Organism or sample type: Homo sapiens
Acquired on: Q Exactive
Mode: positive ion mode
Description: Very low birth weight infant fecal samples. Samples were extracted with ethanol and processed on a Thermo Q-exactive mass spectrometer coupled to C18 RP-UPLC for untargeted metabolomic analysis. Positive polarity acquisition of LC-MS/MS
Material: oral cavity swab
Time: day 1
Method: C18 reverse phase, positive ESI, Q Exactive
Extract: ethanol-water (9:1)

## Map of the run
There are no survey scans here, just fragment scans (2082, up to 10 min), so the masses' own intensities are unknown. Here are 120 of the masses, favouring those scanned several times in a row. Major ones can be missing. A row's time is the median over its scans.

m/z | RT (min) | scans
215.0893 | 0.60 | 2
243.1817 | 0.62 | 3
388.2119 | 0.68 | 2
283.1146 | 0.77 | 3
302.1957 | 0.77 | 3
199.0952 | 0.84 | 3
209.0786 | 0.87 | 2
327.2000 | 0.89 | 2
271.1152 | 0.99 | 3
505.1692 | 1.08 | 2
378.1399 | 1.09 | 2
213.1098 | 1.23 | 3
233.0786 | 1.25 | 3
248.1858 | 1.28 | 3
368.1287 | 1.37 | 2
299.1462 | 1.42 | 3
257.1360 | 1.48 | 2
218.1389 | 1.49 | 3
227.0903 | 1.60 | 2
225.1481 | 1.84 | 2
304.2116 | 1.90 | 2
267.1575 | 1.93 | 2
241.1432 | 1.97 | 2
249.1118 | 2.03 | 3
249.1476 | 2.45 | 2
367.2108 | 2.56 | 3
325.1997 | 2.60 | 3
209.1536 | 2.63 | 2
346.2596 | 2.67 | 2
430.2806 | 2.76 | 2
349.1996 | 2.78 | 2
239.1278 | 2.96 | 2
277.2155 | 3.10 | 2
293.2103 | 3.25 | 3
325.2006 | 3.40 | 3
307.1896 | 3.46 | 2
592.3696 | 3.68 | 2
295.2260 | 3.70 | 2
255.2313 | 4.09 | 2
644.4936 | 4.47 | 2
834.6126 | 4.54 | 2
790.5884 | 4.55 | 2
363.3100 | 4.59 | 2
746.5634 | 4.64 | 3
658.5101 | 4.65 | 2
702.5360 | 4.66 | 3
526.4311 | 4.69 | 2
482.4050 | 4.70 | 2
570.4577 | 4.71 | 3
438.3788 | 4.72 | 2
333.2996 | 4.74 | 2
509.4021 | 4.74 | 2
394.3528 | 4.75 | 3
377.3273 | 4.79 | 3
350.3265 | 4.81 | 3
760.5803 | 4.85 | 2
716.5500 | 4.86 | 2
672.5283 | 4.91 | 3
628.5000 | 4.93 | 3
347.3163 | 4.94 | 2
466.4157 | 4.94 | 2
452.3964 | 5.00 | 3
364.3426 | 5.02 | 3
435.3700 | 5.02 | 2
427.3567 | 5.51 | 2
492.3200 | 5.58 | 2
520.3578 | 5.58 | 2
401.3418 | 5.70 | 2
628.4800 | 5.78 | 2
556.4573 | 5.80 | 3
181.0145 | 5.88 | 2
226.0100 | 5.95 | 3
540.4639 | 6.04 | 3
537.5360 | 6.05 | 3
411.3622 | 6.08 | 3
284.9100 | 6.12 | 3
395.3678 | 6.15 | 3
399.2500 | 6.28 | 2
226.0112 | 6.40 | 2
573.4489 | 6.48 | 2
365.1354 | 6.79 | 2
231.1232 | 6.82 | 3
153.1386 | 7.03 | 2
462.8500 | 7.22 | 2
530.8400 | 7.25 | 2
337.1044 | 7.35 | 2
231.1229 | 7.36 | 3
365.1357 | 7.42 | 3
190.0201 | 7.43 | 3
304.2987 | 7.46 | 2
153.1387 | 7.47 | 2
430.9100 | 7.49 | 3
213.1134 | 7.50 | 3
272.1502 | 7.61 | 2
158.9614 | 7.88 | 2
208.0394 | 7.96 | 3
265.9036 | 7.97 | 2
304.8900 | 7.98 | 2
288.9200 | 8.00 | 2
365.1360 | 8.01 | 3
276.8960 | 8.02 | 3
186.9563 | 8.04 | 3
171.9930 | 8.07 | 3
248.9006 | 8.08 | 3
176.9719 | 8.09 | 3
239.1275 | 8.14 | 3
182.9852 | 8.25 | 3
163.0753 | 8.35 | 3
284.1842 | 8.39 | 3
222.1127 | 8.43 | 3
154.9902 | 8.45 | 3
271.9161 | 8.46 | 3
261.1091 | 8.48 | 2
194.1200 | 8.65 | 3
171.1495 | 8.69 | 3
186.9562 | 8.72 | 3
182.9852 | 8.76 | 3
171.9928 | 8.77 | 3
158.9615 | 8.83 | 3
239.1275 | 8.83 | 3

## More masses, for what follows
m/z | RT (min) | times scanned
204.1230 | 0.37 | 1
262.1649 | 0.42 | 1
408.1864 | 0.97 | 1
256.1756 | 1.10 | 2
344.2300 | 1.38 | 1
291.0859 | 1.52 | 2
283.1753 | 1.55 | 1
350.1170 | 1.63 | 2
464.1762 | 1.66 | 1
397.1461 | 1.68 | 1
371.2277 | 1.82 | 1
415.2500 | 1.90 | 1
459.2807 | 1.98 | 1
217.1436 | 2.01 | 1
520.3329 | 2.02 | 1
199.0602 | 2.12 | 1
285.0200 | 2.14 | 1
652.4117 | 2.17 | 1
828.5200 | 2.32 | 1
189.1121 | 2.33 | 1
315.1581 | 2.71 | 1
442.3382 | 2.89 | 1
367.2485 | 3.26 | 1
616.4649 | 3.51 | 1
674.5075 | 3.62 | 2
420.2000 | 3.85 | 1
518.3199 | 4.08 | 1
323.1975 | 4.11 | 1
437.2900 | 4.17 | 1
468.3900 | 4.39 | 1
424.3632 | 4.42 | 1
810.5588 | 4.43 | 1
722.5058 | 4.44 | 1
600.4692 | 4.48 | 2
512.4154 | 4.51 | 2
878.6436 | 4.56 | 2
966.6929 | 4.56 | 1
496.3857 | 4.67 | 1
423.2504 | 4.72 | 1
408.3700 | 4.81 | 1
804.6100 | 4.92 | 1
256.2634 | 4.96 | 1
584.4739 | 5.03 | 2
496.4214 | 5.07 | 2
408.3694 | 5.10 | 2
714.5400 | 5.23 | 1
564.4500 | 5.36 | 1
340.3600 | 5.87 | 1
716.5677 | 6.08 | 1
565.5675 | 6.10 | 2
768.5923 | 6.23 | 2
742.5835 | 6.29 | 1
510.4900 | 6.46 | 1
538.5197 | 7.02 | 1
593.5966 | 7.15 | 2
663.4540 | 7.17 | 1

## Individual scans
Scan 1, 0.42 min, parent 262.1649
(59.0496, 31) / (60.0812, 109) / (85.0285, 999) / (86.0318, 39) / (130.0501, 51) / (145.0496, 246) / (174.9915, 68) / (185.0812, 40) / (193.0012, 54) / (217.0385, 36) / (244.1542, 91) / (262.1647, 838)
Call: acylcarnitine; CAR 5:0;O; C12H23NO5; [M+H]+.
Fragment ions:
60.0812 C3H10N+
85.0285 C4H5O2+ loss of C8H19NO3
130.0501 C5H8NO3+ loss of C7H16O2
145.0496 C6H9O4+ loss of C6H15NO
244.1542 C12H22NO4+ loss of H2O
262.1647 precursor

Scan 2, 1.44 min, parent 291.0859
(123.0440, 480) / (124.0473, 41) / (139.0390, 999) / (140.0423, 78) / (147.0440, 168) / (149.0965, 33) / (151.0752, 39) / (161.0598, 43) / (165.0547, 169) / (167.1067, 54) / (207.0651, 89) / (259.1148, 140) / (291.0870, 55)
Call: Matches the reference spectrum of epicatechin. Formula C15H14O6, ion [M+H]+, structure Oc1cc(O)c2c(c1)OC(c1ccc(O)c(O)c1)C(O)C2. The isomer 3`,4,4`,5,7-Pentahydroxyflavan (Oc1cc(O)c2c(c1)OC(c1ccc(O)c(O)c1)CC2O) fits about as well. Belongs to Phenylpropanoids and polyketides > Flavonoids.
Fragment ions:
123.0440 C7H7O2+ loss of C8H8O4
139.0390 C7H7O3+ loss of C8H8O3
147.0440 C9H7O2+ loss of C6H8O4
161.0598 C10H9O2+ loss of C5H6O4
165.0547 C9H9O3+ loss of C6H6O3
207.0651 C11H11O4+ loss of C4H4O2
291.0870 precursor

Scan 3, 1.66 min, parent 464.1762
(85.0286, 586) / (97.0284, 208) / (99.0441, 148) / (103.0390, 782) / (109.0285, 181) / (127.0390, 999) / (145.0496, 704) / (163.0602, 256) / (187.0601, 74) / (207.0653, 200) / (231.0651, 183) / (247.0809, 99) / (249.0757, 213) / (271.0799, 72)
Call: [M+NH4]+ of C19H26O12; a weak lead is COc1cc(OC2OC(COC(=O)CC(C)(O)CC(=O)O)C(O)C(O)C2O)ccc1O or something close to it. Estimated probability 0.51.
Fragment ions:
85.0286 C4H5O2+
97.0284 C5H5O2+
99.0441 C5H7O2+
103.0390 C4H7O3+
109.0285 C6H5O2+
127.0390 C6H7O3+
145.0496 C6H9O4+
163.0602 C6H11O5+
187.0601 C8H11O5+
207.0653 C11H11O4+
231.0651 C13H11O4+
247.0809 C10H15O7+
249.0757 C13H13O5+
271.0799 C12H15O7+ loss of C7H15NO5
Candidates for C19H26O12 [M+NH4]+, with the chance of each:
COc1cc(OC2OC(COC(=O)CC(C)(O)CC(=O)O)C(O)C(O)C2O)ccc1O (28%)
something else (72%)

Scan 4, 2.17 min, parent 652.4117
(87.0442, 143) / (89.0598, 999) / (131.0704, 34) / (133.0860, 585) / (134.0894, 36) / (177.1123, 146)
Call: Formula C28H58O15, ion [M+NH4]+. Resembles HO-PEG14-OH (OCCOCCOCCOCCOCCOCCOCCOCCOCCOCCOCCOCCOCCOCCO) but not peak for peak; possibly an isomer.
Fragment ions:
87.0442 C4H7O2+
89.0598 C4H9O2+
131.0704 C6H11O3+
133.0860 C6H13O3+
177.1123 C8H17O4+

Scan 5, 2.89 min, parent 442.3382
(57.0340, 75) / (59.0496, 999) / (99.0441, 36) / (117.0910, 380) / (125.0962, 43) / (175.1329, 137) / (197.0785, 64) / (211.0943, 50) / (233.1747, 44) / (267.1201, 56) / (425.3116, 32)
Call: Tentatively PPG (7), CC(O)COC(C)COC(C)COC(C)COC(C)COC(C)COC(C)CO (C21H44O8, [M+NH4]+). Estimated probability 0.70. Class: Organooxygen compounds.
Fragment ions:
57.0340 C3H5O+
59.0496 C3H7O+
117.0910 C6H13O2+
125.0962 C8H13O+
175.1329 C9H19O3+
233.1747 C12H25O4+
Candidates for C21H44O8 [M+NH4]+, with the chance of each:
PPG (7), CC(O)COC(C)COC(C)COC(C)COC(C)COC(C)COC(C)CO (70%)
CC(O)COCC(C)OCC(C)OCC(C)OCC(C)OCC(C)OCC(C)O (5%)
something else (25%)

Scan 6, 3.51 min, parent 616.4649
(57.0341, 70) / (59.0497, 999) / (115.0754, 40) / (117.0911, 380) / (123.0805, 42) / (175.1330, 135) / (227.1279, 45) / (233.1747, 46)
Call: Likely PPG (10), CC(O)COC(C)COC(C)COC(C)COC(C)COC(C)COC(C)COC(C)COC(C)COC(C)CO (C30H62O11, [M+NH4]+). Estimated probability 0.80. Class: Organooxygen compounds.
Fragment ions:
57.0341 C3H5O+
59.0497 C3H7O+
117.0911 C6H13O2+
123.0805 C8H11O+
175.1330 C9H19O3+
227.1279 C12H19O4+
233.1747 C12H25O4+
Candidates for C30H62O11 [M+NH4]+, with the chance of each:
PPG (10), CC(O)COC(C)COC(C)COC(C)COC(C)COC(C)COC(C)COC(C)COC(C)COC(C)CO (80%)
CC(O)COC(C)COC(C)COC(C)COC(C)COCC(C)OCC(C)OCC(C)OCC(C)OCC(C)O (6%)
something else (14%)

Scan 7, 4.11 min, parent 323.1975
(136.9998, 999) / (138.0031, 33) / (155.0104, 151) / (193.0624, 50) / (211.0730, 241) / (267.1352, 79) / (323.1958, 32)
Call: Likely butyl 3-dibutoxyphosphorylpropanoate, CCCCOC(=O)CCP(=O)(OCCCC)OCCCC (C15H31O5P, [M+H]+). Estimated probability 0.73. Class: Organic phosphonic acids and derivatives.
Fragment ions:
136.9998 C3H6O4P+ loss of C12H26O
155.0104 C3H8O5P+ loss of C12H24
193.0624 C7H14O4P+ loss of C8H18O
211.0730 C7H16O5P+ loss of C8H16
267.1352 C11H24O5P+ loss of C4H8
323.1958 precursor
Candidates for C15H31O5P [M+H]+, with the chance of each:
butyl 3-dibutoxyphosphorylpropanoate, CCCCOC(=O)CCP(=O)(OCCCC)OCCCC (73%)
something else (27%)

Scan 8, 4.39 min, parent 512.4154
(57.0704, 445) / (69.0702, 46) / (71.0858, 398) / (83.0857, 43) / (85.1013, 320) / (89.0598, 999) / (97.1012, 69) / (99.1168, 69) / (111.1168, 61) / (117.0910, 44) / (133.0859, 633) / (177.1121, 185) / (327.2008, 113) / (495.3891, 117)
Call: [M+NH4]+ of C26H54O8; a weak lead is Dodecylheptaglycol, CCCCCCCCCCCCOCCOCCOCCOCCOCCOCCOCCO or something close to it. Estimated probability 0.54. Class: Organooxygen compounds.
Fragment ions:
57.0704 C4H9+
69.0702 C5H9+
71.0858 C5H11+
83.0857 C6H11+
85.1013 C6H13+
89.0598 C4H9O2+
97.1012 C7H13+
99.1168 C7H15+
111.1168 C8H15+
117.0910 C6H13O2+
133.0859 C6H13O3+
177.1121 C8H17O4+
327.2008 C14H31O8+ loss of C12H27N
495.3891 C26H55O8+ loss of NH3

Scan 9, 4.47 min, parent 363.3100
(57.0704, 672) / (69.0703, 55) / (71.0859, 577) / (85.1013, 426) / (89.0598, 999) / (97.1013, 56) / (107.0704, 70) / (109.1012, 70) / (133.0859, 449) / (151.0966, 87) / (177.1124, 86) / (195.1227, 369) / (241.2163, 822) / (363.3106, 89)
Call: Level 3: C20H42O5 | [M+H]+ | 3,6,9,12-Tetraoxatetracosan-1-ol or isomer | CCCCCCCCCCCCOCCOCCOCCOCCO Branching and double-bond position are not determined by this spectrum.
Fragment ions:
57.0704 C4H9+
69.0703 C5H9+
71.0859 C5H11+
85.1013 C6H13+
97.1013 C7H13+
107.0704 C4H11O3+
151.0966 C6H15O4+
195.1227 C8H19O5+ loss of C12H24
363.3106 precursor

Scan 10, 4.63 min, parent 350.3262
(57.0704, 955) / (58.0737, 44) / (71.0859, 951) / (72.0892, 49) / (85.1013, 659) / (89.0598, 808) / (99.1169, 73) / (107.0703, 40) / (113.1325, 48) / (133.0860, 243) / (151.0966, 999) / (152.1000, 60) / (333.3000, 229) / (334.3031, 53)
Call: [M+NH4]+ of C19H40O4; a weak lead is 2-[2-(2-tridecoxyethoxy)ethoxy]ethanol, CCCCCCCCCCCCCOCCOCCOCCO or something close to it. Estimated probability 0.59. Class: Organooxygen compounds.
Fragment ions:
57.0704 C4H9+
71.0859 C5H11+
85.1013 C6H13+
99.1169 C7H15+
107.0703 C4H11O3+
113.1325 C8H17+
151.0966 C6H15O4+ loss of C13H29N
333.3000 C19H41O4+ loss of NH3

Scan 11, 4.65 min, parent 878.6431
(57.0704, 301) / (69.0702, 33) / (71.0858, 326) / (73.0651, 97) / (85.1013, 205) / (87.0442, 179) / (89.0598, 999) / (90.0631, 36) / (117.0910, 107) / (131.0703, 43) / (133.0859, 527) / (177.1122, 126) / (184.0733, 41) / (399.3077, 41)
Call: [M+NH4]+ of C43H88O16; a weak lead is CCCCCCCCCCCCCOCCOCCOCCOCCOCCOCCOCCOCCOCCOCCOCCOCCOCCOCCOCCO or something close to it. Estimated probability 0.51. Class: Organooxygen compounds.
Fragment ions:
57.0704 C4H9+
71.0858 C5H11+
73.0651 C4H9O+
85.1013 C6H13+
87.0442 C4H7O2+
89.0598 C4H9O2+
117.0910 C6H13O2+
131.0703 C6H11O3+
133.0859 C6H13O3+
177.1122 C8H17O4+
Candidates for C43H88O16 [M+NH4]+, with the chance of each:
CCCCCCCCCCCCCOCCOCCOCCOCCOCCOCCOCCOCCOCCOCCOCCOCCOCCOCCOCCO (28%)
CC(C)CCCCCCCCCCOCCOCCOCCOCCOCCOCCOCCOCCOCCOCCOCCOCCOCCOCCOCCO (7%)
something else (65%)

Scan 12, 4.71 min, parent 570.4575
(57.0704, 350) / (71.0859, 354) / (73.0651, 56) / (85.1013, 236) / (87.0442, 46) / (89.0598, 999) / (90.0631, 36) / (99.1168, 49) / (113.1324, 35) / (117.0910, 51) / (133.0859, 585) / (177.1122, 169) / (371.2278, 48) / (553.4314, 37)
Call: [M+NH4]+ of C29H60O9; a weak lead is CCCCCCCCCCCCCOCCOCCOCCOCCOCCOCCOCCOCCO or something close to it. Estimated probability 0.52.
Fragment ions:
57.0704 C4H9+
71.0859 C5H11+
73.0651 C4H9O+
85.1013 C6H13+
87.0442 C4H7O2+
89.0598 C4H9O2+
99.1168 C7H15+
117.0910 C6H13O2+
133.0859 C6H13O3+
177.1122 C8H17O4+
371.2278 C16H35O9+ loss of C13H29N
Candidates for C29H60O9 [M+NH4]+, with the chance of each:
CCCCCCCCCCCCCOCCOCCOCCOCCOCCOCCOCCOCCO (41%)
CC(C)CCCCCCCCCCOCCOCCOCCOCCOCCOCCOCCOCCO (10%)
something else (49%)

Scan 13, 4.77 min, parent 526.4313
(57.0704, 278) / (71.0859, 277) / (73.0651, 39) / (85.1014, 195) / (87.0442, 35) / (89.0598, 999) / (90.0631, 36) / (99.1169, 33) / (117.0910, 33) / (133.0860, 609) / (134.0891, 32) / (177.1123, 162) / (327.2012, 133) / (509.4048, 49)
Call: [M+NH4]+ of C27H56O8; a weak lead is CCCCCCCCCCCCCOCCOCCOCCOCCOCCOCCOCCO or something close to it. Estimated probability 0.69. Class: Organooxygen compounds.
Fragment ions:
57.0704 C4H9+
71.0859 C5H11+
85.1014 C6H13+
327.2012 C14H31O8+ loss of C13H29N
509.4048 C27H57O8+ loss of NH3

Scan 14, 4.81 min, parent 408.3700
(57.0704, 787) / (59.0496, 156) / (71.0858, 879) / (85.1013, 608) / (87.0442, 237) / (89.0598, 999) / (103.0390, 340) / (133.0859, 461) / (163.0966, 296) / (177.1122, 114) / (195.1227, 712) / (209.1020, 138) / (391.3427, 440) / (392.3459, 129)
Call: [M+NH4]+ of C22H46O5; a weak lead is 2-[2-[2-(2-tetradecoxyethoxy)ethoxy]ethoxy]ethanol, CCCCCCCCCCCCCCOCCOCCOCCOCCO or something close to it. Estimated probability 0.52.
Fragment ions:
57.0704 C4H9+
59.0496 C3H7O+
71.0858 C5H11+
85.1013 C6H13+
87.0442 C4H7O2+
103.0390 C4H7O3+
163.0966 C7H15O4+
195.1227 C8H19O5+
391.3427 C22H47O5+ loss of NH3
Candidates for C22H46O5 [M+NH4]+, with the chance of each:
2-[2-[2-(2-tetradecoxyethoxy)ethoxy]ethoxy]ethanol, CCCCCCCCCCCCCCOCCOCCOCCOCCO (20%)
something else (80%)

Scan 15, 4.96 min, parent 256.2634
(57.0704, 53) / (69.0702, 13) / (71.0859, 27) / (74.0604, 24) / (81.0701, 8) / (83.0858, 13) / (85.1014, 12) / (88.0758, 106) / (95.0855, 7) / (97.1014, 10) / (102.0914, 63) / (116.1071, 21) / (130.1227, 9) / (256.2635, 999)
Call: Neutral formula C16H33NO ([M+H]+); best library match Palmitamide, SMILES CCCCCCCCCCCCCCCC(N)=O. In shorthand, FA 16:0 amide. Chain isomers are possible.
Fragment ions:
57.0704 C4H9+ loss of C12H25NO
69.0702 C5H9+ loss of C11H25NO
71.0859 C5H11+ loss of C11H23NO
74.0604 C3H8NO+ loss of C13H26
81.0701 C6H9+
83.0858 C6H11+ loss of C10H23NO
85.1014 C6H13+ loss of C10H21NO
88.0758 C4H10NO+ loss of C12H24
95.0855 C7H11+
97.1014 C7H13+ loss of C9H21NO
102.0914 C5H12NO+ loss of C11H22
116.1071 C6H14NO+ loss of C10H20
130.1227 C7H16NO+ loss of C9H18
256.2635 precursor

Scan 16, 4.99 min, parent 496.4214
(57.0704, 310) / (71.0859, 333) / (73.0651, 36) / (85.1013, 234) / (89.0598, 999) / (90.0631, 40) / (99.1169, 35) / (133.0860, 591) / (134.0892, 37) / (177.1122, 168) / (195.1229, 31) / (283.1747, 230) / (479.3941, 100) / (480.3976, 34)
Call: [M+NH4]+ of C26H54O7; a weak lead is 3,6,9,12,15,18-Hexaoxadotriacontan-1-ol, CCCCCCCCCCCCCCOCCOCCOCCOCCOCCOCCO or something close to it. Estimated probability 0.58. Class: Organooxygen compounds.
Fragment ions:
57.0704 C4H9+
71.0859 C5H11+
85.1013 C6H13+
283.1747 C12H27O7+
479.3941 C26H55O7+ loss of NH3

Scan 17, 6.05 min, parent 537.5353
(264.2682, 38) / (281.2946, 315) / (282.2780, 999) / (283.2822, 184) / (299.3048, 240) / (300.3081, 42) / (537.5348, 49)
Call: [M+H]+ of C34H68N2O2; a weak lead is N-[2-(hexadecanoylamino)ethyl]hexadecanamide, CCCCCCCCCCCCCCCC(=O)NCCNC(=O)CCCCCCCCCCCCCCC or something close to it. Estimated probability 0.67.
Fragment ions:
281.2946 C18H37N2+
282.2780 C18H36NO+
299.3048 C18H39N2O+
537.5348 precursor

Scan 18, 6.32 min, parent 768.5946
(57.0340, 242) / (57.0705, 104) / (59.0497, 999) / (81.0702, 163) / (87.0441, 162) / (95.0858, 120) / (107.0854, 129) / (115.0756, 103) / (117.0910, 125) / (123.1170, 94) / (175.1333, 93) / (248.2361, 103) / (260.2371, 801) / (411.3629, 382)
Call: Tentatively the lipid HexCer 38:3;O3 (C44H81NO9, [M+H]+). This scan alone may not settle the call. Estimated probability 0.65.
Fragment ions:
57.0340 C3H5O+
57.0705 C4H9+
59.0497 C3H7O+
81.0702 C6H9+
87.0441 C4H7O2+
95.0858 C7H11+
107.0854 C8H11+
115.0756 C6H11O2+
117.0910 C6H13O2+
123.1170 C9H15+
175.1333 C9H19O3+
248.2361 C17H30N+
260.2371 C18H30N+
411.3629 C29H47O+

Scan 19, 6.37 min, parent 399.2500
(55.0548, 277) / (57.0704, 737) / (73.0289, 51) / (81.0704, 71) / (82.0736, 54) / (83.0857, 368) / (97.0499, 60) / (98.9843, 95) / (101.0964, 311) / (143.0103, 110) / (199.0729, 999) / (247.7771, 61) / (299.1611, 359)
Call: C18H39O7P, seen as [M+H]+; assigned to Tri(butoxyethyl)phosphate, CCCCOCCOP(=O)(OCCOCCCC)OCCOCCCC. Estimated probability 0.96. Class: Organic phosphoric acids and derivatives.
Fragment ions:
55.0548 C4H7+
57.0704 C4H9+ from *CCCC
73.0289 C3H5O2+
81.0704 C6H9+
83.0857 C6H11+
98.9843 H4O4P+
101.0964 C6H13O+ from *CCOCCCC
143.0103 C2H8O5P+
199.0729 C6H16O5P+
299.1611 C12H28O6P+ from *OP(=O)(OCCOCCCC)OCCOCCCC
Candidates for C18H39O7P [M+H]+, with the chance of each:
Tri(butoxyethyl)phosphate, CCCCOCCOP(=O)(OCCOCCCC)OCCOCCCC (96%)
something else (4%)

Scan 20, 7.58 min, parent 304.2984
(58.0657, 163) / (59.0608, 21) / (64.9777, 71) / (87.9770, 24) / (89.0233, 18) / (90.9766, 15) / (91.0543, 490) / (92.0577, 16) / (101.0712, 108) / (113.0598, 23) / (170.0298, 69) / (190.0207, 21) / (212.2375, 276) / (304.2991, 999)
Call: [M]+ of C21H38N: Benzododecinium, CCCCCCCCCCCC[N+](C)(C)Cc1ccccc1, or an isomer much like it. Estimated probability 0.95. Class: Benzene and substituted derivatives.
Fragment ions:
58.0657 C3H8N+
91.0543 C7H7+
212.2375 C14H30N+ loss of C7H8
304.2991 precursor

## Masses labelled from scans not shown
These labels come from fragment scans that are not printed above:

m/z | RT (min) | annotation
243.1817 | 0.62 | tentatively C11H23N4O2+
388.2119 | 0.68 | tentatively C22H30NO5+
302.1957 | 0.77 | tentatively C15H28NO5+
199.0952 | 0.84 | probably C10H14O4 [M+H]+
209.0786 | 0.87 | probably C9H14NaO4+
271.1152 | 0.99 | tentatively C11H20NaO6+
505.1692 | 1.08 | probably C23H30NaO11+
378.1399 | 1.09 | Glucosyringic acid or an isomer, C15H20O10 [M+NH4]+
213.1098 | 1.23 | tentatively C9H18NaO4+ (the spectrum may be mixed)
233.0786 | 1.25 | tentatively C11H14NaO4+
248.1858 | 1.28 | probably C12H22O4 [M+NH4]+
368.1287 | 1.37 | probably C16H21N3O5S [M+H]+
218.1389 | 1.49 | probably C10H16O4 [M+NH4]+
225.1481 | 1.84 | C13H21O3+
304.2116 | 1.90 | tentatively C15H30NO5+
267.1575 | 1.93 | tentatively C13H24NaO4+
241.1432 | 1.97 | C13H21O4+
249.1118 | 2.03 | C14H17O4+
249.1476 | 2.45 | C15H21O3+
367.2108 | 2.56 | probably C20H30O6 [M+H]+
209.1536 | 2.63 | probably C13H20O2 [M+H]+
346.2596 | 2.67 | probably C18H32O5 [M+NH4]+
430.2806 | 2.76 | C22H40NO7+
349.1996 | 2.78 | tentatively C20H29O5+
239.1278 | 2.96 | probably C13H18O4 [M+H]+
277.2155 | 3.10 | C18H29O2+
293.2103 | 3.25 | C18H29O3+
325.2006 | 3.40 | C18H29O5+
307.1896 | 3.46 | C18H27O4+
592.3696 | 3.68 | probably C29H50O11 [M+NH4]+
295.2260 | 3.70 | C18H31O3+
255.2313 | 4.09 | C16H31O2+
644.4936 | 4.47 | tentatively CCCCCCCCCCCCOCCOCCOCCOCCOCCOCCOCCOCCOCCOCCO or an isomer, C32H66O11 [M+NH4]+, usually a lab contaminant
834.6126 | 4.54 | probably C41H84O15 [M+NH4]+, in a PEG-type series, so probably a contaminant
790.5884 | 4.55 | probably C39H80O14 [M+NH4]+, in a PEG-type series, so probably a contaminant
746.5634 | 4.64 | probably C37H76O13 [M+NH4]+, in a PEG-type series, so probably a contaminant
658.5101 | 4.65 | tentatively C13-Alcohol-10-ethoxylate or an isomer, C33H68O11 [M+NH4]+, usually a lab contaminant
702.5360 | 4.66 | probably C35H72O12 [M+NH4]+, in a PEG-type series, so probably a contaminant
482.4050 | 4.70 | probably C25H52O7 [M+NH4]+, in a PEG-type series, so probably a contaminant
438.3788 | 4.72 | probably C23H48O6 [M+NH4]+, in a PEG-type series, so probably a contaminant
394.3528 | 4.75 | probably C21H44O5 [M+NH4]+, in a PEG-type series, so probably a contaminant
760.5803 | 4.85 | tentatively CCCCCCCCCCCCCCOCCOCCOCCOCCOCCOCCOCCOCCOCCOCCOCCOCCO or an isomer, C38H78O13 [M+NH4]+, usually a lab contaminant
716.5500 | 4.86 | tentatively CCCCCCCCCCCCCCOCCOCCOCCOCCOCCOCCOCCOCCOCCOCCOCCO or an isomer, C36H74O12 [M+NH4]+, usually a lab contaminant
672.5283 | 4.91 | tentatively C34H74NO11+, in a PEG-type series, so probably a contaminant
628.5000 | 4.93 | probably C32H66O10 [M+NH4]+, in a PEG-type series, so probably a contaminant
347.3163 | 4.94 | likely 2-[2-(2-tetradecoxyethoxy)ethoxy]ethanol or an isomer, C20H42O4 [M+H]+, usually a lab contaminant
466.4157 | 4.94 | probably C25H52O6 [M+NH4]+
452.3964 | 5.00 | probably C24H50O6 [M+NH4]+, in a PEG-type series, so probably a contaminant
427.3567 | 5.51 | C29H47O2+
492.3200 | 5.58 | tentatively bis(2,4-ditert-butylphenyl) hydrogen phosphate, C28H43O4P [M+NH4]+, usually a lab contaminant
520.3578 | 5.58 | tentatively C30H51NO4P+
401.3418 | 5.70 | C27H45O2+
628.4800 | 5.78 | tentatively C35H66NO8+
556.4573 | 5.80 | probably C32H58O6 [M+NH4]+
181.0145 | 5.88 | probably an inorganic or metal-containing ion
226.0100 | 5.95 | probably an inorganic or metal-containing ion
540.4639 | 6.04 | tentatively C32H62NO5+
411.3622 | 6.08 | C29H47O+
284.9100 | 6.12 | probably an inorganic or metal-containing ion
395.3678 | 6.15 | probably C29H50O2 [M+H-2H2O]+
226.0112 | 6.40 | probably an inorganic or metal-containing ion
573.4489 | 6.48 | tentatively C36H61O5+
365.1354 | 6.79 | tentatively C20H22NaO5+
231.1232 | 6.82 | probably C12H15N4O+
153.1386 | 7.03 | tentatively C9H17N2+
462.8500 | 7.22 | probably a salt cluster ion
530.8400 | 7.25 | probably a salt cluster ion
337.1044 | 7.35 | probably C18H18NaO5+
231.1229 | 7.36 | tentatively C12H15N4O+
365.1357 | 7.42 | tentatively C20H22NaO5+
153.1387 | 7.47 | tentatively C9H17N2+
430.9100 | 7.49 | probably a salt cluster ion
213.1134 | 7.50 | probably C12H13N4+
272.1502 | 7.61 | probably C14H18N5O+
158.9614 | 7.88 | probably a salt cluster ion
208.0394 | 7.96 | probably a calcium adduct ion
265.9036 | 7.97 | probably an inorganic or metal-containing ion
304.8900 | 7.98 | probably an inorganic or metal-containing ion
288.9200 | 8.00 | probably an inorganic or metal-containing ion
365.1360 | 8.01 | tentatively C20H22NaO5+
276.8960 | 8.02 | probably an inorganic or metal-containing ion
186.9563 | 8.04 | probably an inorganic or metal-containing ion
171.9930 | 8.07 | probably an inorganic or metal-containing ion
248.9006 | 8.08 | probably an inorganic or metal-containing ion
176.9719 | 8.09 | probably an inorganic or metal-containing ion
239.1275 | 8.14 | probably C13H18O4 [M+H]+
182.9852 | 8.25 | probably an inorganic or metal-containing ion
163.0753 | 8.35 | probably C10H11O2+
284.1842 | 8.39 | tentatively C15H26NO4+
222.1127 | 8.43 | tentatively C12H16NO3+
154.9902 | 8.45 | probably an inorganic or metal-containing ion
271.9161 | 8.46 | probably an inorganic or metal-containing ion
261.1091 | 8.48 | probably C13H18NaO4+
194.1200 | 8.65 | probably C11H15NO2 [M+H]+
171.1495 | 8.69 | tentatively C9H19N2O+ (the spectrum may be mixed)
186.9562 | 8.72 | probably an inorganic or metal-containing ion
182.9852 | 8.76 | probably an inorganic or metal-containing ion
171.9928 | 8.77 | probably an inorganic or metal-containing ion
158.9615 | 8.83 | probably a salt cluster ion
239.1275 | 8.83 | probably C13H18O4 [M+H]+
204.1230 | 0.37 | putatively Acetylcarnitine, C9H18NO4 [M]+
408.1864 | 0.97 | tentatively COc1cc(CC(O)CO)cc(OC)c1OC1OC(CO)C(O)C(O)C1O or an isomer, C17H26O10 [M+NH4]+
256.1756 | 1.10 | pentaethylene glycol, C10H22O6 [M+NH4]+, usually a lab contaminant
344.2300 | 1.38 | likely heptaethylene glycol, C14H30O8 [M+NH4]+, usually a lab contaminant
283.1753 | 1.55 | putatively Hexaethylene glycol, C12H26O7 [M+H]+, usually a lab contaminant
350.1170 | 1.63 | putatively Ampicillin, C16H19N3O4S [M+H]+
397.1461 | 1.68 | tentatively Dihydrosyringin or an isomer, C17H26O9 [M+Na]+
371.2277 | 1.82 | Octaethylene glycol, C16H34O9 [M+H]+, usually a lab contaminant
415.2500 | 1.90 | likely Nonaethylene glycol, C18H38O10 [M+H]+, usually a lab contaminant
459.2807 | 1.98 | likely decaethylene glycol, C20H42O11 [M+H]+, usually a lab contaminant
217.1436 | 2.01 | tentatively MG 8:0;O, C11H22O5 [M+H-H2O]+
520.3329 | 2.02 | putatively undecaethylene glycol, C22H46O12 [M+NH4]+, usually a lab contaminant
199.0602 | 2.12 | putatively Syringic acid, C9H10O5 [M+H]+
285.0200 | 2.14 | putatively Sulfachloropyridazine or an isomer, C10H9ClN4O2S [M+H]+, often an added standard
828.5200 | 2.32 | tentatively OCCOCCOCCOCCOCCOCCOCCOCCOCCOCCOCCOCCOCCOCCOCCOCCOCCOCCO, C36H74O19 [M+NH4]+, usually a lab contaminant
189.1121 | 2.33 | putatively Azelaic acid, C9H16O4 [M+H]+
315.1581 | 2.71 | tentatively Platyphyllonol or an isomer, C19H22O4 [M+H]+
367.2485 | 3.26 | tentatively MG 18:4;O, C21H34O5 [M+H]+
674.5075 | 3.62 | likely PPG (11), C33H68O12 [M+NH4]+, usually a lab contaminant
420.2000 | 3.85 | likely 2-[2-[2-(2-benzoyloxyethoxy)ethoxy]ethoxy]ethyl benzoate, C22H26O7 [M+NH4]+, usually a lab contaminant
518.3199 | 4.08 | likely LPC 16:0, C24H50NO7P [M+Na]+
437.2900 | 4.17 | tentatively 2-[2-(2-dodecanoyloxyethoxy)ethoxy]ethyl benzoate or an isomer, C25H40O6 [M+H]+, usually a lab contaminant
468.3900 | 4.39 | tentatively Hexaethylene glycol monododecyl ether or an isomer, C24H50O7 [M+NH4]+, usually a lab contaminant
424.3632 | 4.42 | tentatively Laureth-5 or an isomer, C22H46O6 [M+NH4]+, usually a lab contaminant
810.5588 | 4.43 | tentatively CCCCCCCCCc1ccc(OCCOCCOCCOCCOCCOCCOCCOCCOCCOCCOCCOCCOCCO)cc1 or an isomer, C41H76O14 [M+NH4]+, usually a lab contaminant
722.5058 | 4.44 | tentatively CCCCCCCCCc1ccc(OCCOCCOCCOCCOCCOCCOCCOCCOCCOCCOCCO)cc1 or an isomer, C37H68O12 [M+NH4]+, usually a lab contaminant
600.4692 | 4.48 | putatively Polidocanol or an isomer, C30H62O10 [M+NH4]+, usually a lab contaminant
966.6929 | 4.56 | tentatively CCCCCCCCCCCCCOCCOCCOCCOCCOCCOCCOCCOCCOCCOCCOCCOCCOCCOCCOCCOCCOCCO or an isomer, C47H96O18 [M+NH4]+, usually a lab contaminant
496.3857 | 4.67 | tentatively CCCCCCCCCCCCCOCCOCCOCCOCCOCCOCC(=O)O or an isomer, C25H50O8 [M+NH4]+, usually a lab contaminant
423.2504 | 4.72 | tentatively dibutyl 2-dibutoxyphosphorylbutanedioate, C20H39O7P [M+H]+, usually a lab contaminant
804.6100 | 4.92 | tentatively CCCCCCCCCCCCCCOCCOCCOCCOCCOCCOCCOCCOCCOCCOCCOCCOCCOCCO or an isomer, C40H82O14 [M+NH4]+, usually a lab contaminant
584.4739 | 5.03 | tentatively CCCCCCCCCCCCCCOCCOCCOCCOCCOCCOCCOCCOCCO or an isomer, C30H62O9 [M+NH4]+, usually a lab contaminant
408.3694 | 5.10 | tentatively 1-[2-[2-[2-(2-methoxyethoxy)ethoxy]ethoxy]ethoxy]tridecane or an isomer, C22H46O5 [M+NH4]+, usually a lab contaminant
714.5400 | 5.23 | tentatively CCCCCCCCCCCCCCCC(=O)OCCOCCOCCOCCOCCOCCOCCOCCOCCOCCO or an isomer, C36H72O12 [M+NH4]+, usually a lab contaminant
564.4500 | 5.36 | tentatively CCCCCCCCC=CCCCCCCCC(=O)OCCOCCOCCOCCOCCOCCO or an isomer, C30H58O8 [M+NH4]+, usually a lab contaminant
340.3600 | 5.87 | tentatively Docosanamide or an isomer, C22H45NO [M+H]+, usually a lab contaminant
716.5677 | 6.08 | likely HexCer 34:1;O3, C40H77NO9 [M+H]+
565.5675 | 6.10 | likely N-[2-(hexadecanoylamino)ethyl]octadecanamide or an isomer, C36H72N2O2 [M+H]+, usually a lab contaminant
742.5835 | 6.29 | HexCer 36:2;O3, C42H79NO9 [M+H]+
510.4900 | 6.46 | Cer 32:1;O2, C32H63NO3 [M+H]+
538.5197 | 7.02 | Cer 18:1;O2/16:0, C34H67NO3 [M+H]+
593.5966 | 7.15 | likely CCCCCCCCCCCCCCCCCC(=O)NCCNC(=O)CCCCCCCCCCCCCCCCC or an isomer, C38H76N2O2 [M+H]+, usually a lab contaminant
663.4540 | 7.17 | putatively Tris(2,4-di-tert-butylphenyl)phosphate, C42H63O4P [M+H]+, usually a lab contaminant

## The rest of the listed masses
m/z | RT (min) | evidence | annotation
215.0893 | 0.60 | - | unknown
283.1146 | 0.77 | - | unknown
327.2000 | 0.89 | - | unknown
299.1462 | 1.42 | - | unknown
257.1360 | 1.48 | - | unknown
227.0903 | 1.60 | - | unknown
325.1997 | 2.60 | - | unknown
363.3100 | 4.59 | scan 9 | tentatively 3,6,9,12-Tetraoxatetracosan-1-ol or an isomer, C20H42O5 [M+H]+, usually a lab contaminant
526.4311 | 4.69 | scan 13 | tentatively CCCCCCCCCCCCCOCCOCCOCCOCCOCCOCCOCCO or an isomer, C27H56O8 [M+NH4]+, usually a lab contaminant
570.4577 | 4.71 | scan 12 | tentatively CCCCCCCCCCCCCOCCOCCOCCOCCOCCOCCOCCOCCO or an isomer, C29H60O9 [M+NH4]+, usually a lab contaminant
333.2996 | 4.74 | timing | probably [M+H]+ of the molecule that gives 350.3265 (tentatively 2-[2-(2-tridecoxyethoxy)ethoxy]ethanol or an isomer), usually a lab contaminant
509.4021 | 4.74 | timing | probably [M+H]+ of the molecule that gives 526.4311 (tentatively CCCCCCCCCCCCCOCCOCCOCCOCCOCCOCCOCCO or an isomer), usually a lab contaminant
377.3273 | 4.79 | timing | probably [M+H]+ of the molecule that gives 394.3528 (C21H44O5), in a PEG-type series, so probably a contaminant
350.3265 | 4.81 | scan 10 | tentatively 2-[2-(2-tridecoxyethoxy)ethoxy]ethanol or an isomer, C19H40O4 [M+NH4]+, usually a lab contaminant
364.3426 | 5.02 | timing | probably [M+NH4]+ of the molecule that gives 347.3163 (likely 2-[2-(2-tetradecoxyethoxy)ethoxy]ethanol or an isomer), usually a lab contaminant
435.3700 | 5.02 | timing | probably [M+H]+ of the molecule that gives 452.3964 (C24H50O6), in a PEG-type series, so probably a contaminant
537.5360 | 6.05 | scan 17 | tentatively N-[2-(hexadecanoylamino)ethyl]hexadecanamide or an isomer, C34H68N2O2 [M+H]+, usually a lab contaminant
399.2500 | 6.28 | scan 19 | Tri(butoxyethyl)phosphate, C18H39O7P [M+H]+, usually a lab contaminant
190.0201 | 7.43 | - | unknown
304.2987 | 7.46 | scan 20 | Benzododecinium or an isomer, C21H38N [M]+, usually a lab contaminant
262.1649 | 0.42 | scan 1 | CAR 5:0;O, C12H23NO5 [M+H]+
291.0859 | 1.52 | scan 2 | putatively epicatechin or an isomer, C15H14O6 [M+H]+
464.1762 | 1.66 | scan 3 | tentatively COc1cc(OC2OC(COC(=O)CC(C)(O)CC(=O)O)C(O)C(O)C2O)ccc1O or an isomer, C19H26O12 [M+NH4]+
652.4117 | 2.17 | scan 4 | tentatively HO-PEG14-OH or an isomer, C28H58O15 [M+NH4]+, usually a lab contaminant
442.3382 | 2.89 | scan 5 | tentatively PPG (7), C21H44O8 [M+NH4]+, usually a lab contaminant
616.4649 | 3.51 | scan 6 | likely PPG (10), C30H62O11 [M+NH4]+, usually a lab contaminant
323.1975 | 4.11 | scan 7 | likely butyl 3-dibutoxyphosphorylpropanoate, C15H31O5P [M+H]+, usually a lab contaminant
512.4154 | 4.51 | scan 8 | tentatively Dodecylheptaglycol or an isomer, C26H54O8 [M+NH4]+, usually a lab contaminant
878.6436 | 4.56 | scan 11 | tentatively CCCCCCCCCCCCCOCCOCCOCCOCCOCCOCCOCCOCCOCCOCCOCCOCCOCCOCCOCCO or an isomer, C43H88O16 [M+NH4]+, usually a lab contaminant
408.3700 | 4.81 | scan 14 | tentatively 2-[2-[2-(2-tetradecoxyethoxy)ethoxy]ethoxy]ethanol or an isomer, C22H46O5 [M+NH4]+, usually a lab contaminant
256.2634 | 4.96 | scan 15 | putatively Palmitamide or an isomer, C16H33NO [M+H]+, usually a lab contaminant
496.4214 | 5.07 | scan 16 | tentatively 3,6,9,12,15,18-Hexaoxadotriacontan-1-ol or an isomer, C26H54O7 [M+NH4]+, usually a lab contaminant
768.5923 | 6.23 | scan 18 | tentatively HexCer 38:3;O3, C44H81NO9 [M+H]+

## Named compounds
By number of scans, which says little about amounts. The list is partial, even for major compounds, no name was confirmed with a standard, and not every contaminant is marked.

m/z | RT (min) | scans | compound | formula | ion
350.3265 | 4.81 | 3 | tentatively 2-[2-(2-tridecoxyethoxy)ethoxy]ethanol or an isomer, usually a lab contaminant | C19H40O4 | [M+NH4]+
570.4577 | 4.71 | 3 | tentatively CCCCCCCCCCCCCOCCOCCOCCOCCOCCOCCOCCOCCO or an isomer, usually a lab contaminant | C29H60O9 | [M+NH4]+
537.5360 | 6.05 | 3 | tentatively N-[2-(hexadecanoylamino)ethyl]hexadecanamide or an isomer, usually a lab contaminant | C34H68N2O2 | [M+H]+
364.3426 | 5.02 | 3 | likely 2-[2-(2-tetradecoxyethoxy)ethoxy]ethanol or an isomer, usually a lab contaminant | C20H42O4 | probably [M+NH4]+
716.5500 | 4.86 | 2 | tentatively CCCCCCCCCCCCCCOCCOCCOCCOCCOCCOCCOCCOCCOCCOCCOCCO or an isomer, usually a lab contaminant | C36H74O12 | [M+NH4]+
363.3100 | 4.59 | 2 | tentatively 3,6,9,12-Tetraoxatetracosan-1-ol or an isomer, usually a lab contaminant | C20H42O5 | [M+H]+
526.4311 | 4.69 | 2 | tentatively CCCCCCCCCCCCCOCCOCCOCCOCCOCCOCCOCCO or an isomer, usually a lab contaminant | C27H56O8 | [M+NH4]+
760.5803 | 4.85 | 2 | tentatively CCCCCCCCCCCCCCOCCOCCOCCOCCOCCOCCOCCOCCOCCOCCOCCOCCO or an isomer, usually a lab contaminant | C38H78O13 | [M+NH4]+
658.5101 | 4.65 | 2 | tentatively C13-Alcohol-10-ethoxylate or an isomer, usually a lab contaminant | C33H68O11 | [M+NH4]+
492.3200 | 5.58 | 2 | tentatively bis(2,4-ditert-butylphenyl) hydrogen phosphate, usually a lab contaminant | C28H43O4P | [M+NH4]+
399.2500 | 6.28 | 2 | Tri(butoxyethyl)phosphate, usually a lab contaminant | C18H39O7P | [M+H]+
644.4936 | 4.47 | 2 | tentatively CCCCCCCCCCCCOCCOCCOCCOCCOCCOCCOCCOCCOCCOCCO or an isomer, usually a lab contaminant | C32H66O11 | [M+NH4]+
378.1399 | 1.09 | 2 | Glucosyringic acid or an isomer | C15H20O10 | [M+NH4]+
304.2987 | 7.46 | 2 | Benzododecinium or an isomer, usually a lab contaminant | C21H38N | [M]+
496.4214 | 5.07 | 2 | tentatively 3,6,9,12,15,18-Hexaoxadotriacontan-1-ol or an isomer, usually a lab contaminant | C26H54O7 | [M+NH4]+
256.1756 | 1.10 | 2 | pentaethylene glycol, usually a lab contaminant | C10H22O6 | [M+NH4]+
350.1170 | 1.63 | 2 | putatively Ampicillin | C16H19N3O4S | [M+H]+
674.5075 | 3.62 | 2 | likely PPG (11), usually a lab contaminant | C33H68O12 | [M+NH4]+
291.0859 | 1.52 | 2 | putatively epicatechin or an isomer | C15H14O6 | [M+H]+
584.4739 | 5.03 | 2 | tentatively CCCCCCCCCCCCCCOCCOCCOCCOCCOCCOCCOCCOCCO or an isomer, usually a lab contaminant | C30H62O9 | [M+NH4]+
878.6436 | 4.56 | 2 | tentatively CCCCCCCCCCCCCOCCOCCOCCOCCOCCOCCOCCOCCOCCOCCOCCOCCOCCOCCOCCO or an isomer, usually a lab contaminant | C43H88O16 | [M+NH4]+
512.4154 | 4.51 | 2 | tentatively Dodecylheptaglycol or an isomer, usually a lab contaminant | C26H54O8 | [M+NH4]+
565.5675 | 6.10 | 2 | likely N-[2-(hexadecanoylamino)ethyl]octadecanamide or an isomer, usually a lab contaminant | C36H72N2O2 | [M+H]+
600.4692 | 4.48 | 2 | putatively Polidocanol or an isomer, usually a lab contaminant | C30H62O10 | [M+NH4]+
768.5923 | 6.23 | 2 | tentatively HexCer 38:3;O3 | C44H81NO9 | [M+H]+
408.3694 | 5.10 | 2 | tentatively 1-[2-[2-[2-(2-methoxyethoxy)ethoxy]ethoxy]ethoxy]tridecane or an isomer, usually a lab contaminant | C22H46O5 | [M+NH4]+
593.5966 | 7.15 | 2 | likely CCCCCCCCCCCCCCCCCC(=O)NCCNC(=O)CCCCCCCCCCCCCCCCC or an isomer, usually a lab contaminant | C38H76N2O2 | [M+H]+
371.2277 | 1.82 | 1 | Octaethylene glycol, usually a lab contaminant | C16H34O9 | [M+H]+
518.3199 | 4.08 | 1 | likely LPC 16:0 | C24H50NO7P | [M+Na]+
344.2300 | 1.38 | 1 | likely heptaethylene glycol, usually a lab contaminant | C14H30O8 | [M+NH4]+
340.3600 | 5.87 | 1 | tentatively Docosanamide or an isomer, usually a lab contaminant | C22H45NO | [M+H]+
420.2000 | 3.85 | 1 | likely 2-[2-[2-(2-benzoyloxyethoxy)ethoxy]ethoxy]ethyl benzoate, usually a lab contaminant | C22H26O7 | [M+NH4]+
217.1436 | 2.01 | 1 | tentatively MG 8:0;O | C11H22O5 | [M+H-H2O]+
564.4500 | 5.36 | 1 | tentatively CCCCCCCCC=CCCCCCCCC(=O)OCCOCCOCCOCCOCCOCCO or an isomer, usually a lab contaminant | C30H58O8 | [M+NH4]+
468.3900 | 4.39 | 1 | tentatively Hexaethylene glycol monododecyl ether or an isomer, usually a lab contaminant | C24H50O7 | [M+NH4]+
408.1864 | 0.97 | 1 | tentatively COc1cc(CC(O)CO)cc(OC)c1OC1OC(CO)C(O)C(O)C1O or an isomer | C17H26O10 | [M+NH4]+
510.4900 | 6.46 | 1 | Cer 32:1;O2 | C32H63NO3 | [M+H]+
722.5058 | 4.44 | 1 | tentatively CCCCCCCCCc1ccc(OCCOCCOCCOCCOCCOCCOCCOCCOCCOCCOCCO)cc1 or an isomer, usually a lab contaminant | C37H68O12 | [M+NH4]+
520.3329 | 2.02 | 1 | putatively undecaethylene glycol, usually a lab contaminant | C22H46O12 | [M+NH4]+
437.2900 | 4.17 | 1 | tentatively 2-[2-(2-dodecanoyloxyethoxy)ethoxy]ethyl benzoate or an isomer, usually a lab contaminant | C25H40O6 | [M+H]+
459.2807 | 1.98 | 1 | likely decaethylene glycol, usually a lab contaminant | C20H42O11 | [M+H]+
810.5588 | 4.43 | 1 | tentatively CCCCCCCCCc1ccc(OCCOCCOCCOCCOCCOCCOCCOCCOCCOCCOCCOCCOCCO)cc1 or an isomer, usually a lab contaminant | C41H76O14 | [M+NH4]+
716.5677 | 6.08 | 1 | likely HexCer 34:1;O3 | C40H77NO9 | [M+H]+
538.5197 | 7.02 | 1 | Cer 18:1;O2/16:0 | C34H67NO3 | [M+H]+
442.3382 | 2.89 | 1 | tentatively PPG (7), usually a lab contaminant | C21H44O8 | [M+NH4]+
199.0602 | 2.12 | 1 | putatively Syringic acid | C9H10O5 | [M+H]+
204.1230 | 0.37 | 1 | putatively Acetylcarnitine | C9H18NO4 | [M]+
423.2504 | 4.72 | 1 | tentatively dibutyl 2-dibutoxyphosphorylbutanedioate, usually a lab contaminant | C20H39O7P | [M+H]+
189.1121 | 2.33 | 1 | putatively Azelaic acid | C9H16O4 | [M+H]+
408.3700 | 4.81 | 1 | tentatively 2-[2-[2-(2-tetradecoxyethoxy)ethoxy]ethoxy]ethanol or an isomer, usually a lab contaminant | C22H46O5 | [M+NH4]+
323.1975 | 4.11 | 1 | likely butyl 3-dibutoxyphosphorylpropanoate, usually a lab contaminant | C15H31O5P | [M+H]+
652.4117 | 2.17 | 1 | tentatively HO-PEG14-OH or an isomer, usually a lab contaminant | C28H58O15 | [M+NH4]+
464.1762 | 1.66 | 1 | tentatively COc1cc(OC2OC(COC(=O)CC(C)(O)CC(=O)O)C(O)C(O)C2O)ccc1O or an isomer | C19H26O12 | [M+NH4]+
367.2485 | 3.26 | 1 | tentatively MG 18:4;O | C21H34O5 | [M+H]+
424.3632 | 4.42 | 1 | tentatively Laureth-5 or an isomer, usually a lab contaminant | C22H46O6 | [M+NH4]+
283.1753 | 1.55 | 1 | putatively Hexaethylene glycol, usually a lab contaminant | C12H26O7 | [M+H]+
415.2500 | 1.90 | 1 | likely Nonaethylene glycol, usually a lab contaminant | C18H38O10 | [M+H]+
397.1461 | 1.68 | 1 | tentatively Dihydrosyringin or an isomer | C17H26O9 | [M+Na]+
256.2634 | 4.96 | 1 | putatively Palmitamide or an isomer, usually a lab contaminant | C16H33NO | [M+H]+
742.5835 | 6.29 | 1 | HexCer 36:2;O3 | C42H79NO9 | [M+H]+
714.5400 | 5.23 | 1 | tentatively CCCCCCCCCCCCCCCC(=O)OCCOCCOCCOCCOCCOCCOCCOCCOCCOCCO or an isomer, usually a lab contaminant | C36H72O12 | [M+NH4]+
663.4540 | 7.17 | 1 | putatively Tris(2,4-di-tert-butylphenyl)phosphate, usually a lab contaminant | C42H63O4P | [M+H]+
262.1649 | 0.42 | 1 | CAR 5:0;O | C12H23NO5 | [M+H]+
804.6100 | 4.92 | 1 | tentatively CCCCCCCCCCCCCCOCCOCCOCCOCCOCCOCCOCCOCCOCCOCCOCCOCCOCCO or an isomer, usually a lab contaminant | C40H82O14 | [M+NH4]+
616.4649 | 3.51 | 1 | likely PPG (10), usually a lab contaminant | C30H62O11 | [M+NH4]+
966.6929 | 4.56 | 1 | tentatively CCCCCCCCCCCCCOCCOCCOCCOCCOCCOCCOCCOCCOCCOCCOCCOCCOCCOCCOCCOCCOCCO or an isomer, usually a lab contaminant | C47H96O18 | [M+NH4]+
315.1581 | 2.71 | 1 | tentatively Platyphyllonol or an isomer | C19H22O4 | [M+H]+
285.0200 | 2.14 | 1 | putatively Sulfachloropyridazine or an isomer, often an added standard | C10H9ClN4O2S | [M+H]+
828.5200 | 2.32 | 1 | tentatively OCCOCCOCCOCCOCCOCCOCCOCCOCCOCCOCCOCCOCCOCCOCCOCCOCCOCCO, usually a lab contaminant | C36H74O19 | [M+NH4]+
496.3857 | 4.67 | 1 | tentatively CCCCCCCCCCCCCOCCOCCOCCOCCOCCOCC(=O)O or an isomer, usually a lab contaminant | C25H50O8 | [M+NH4]+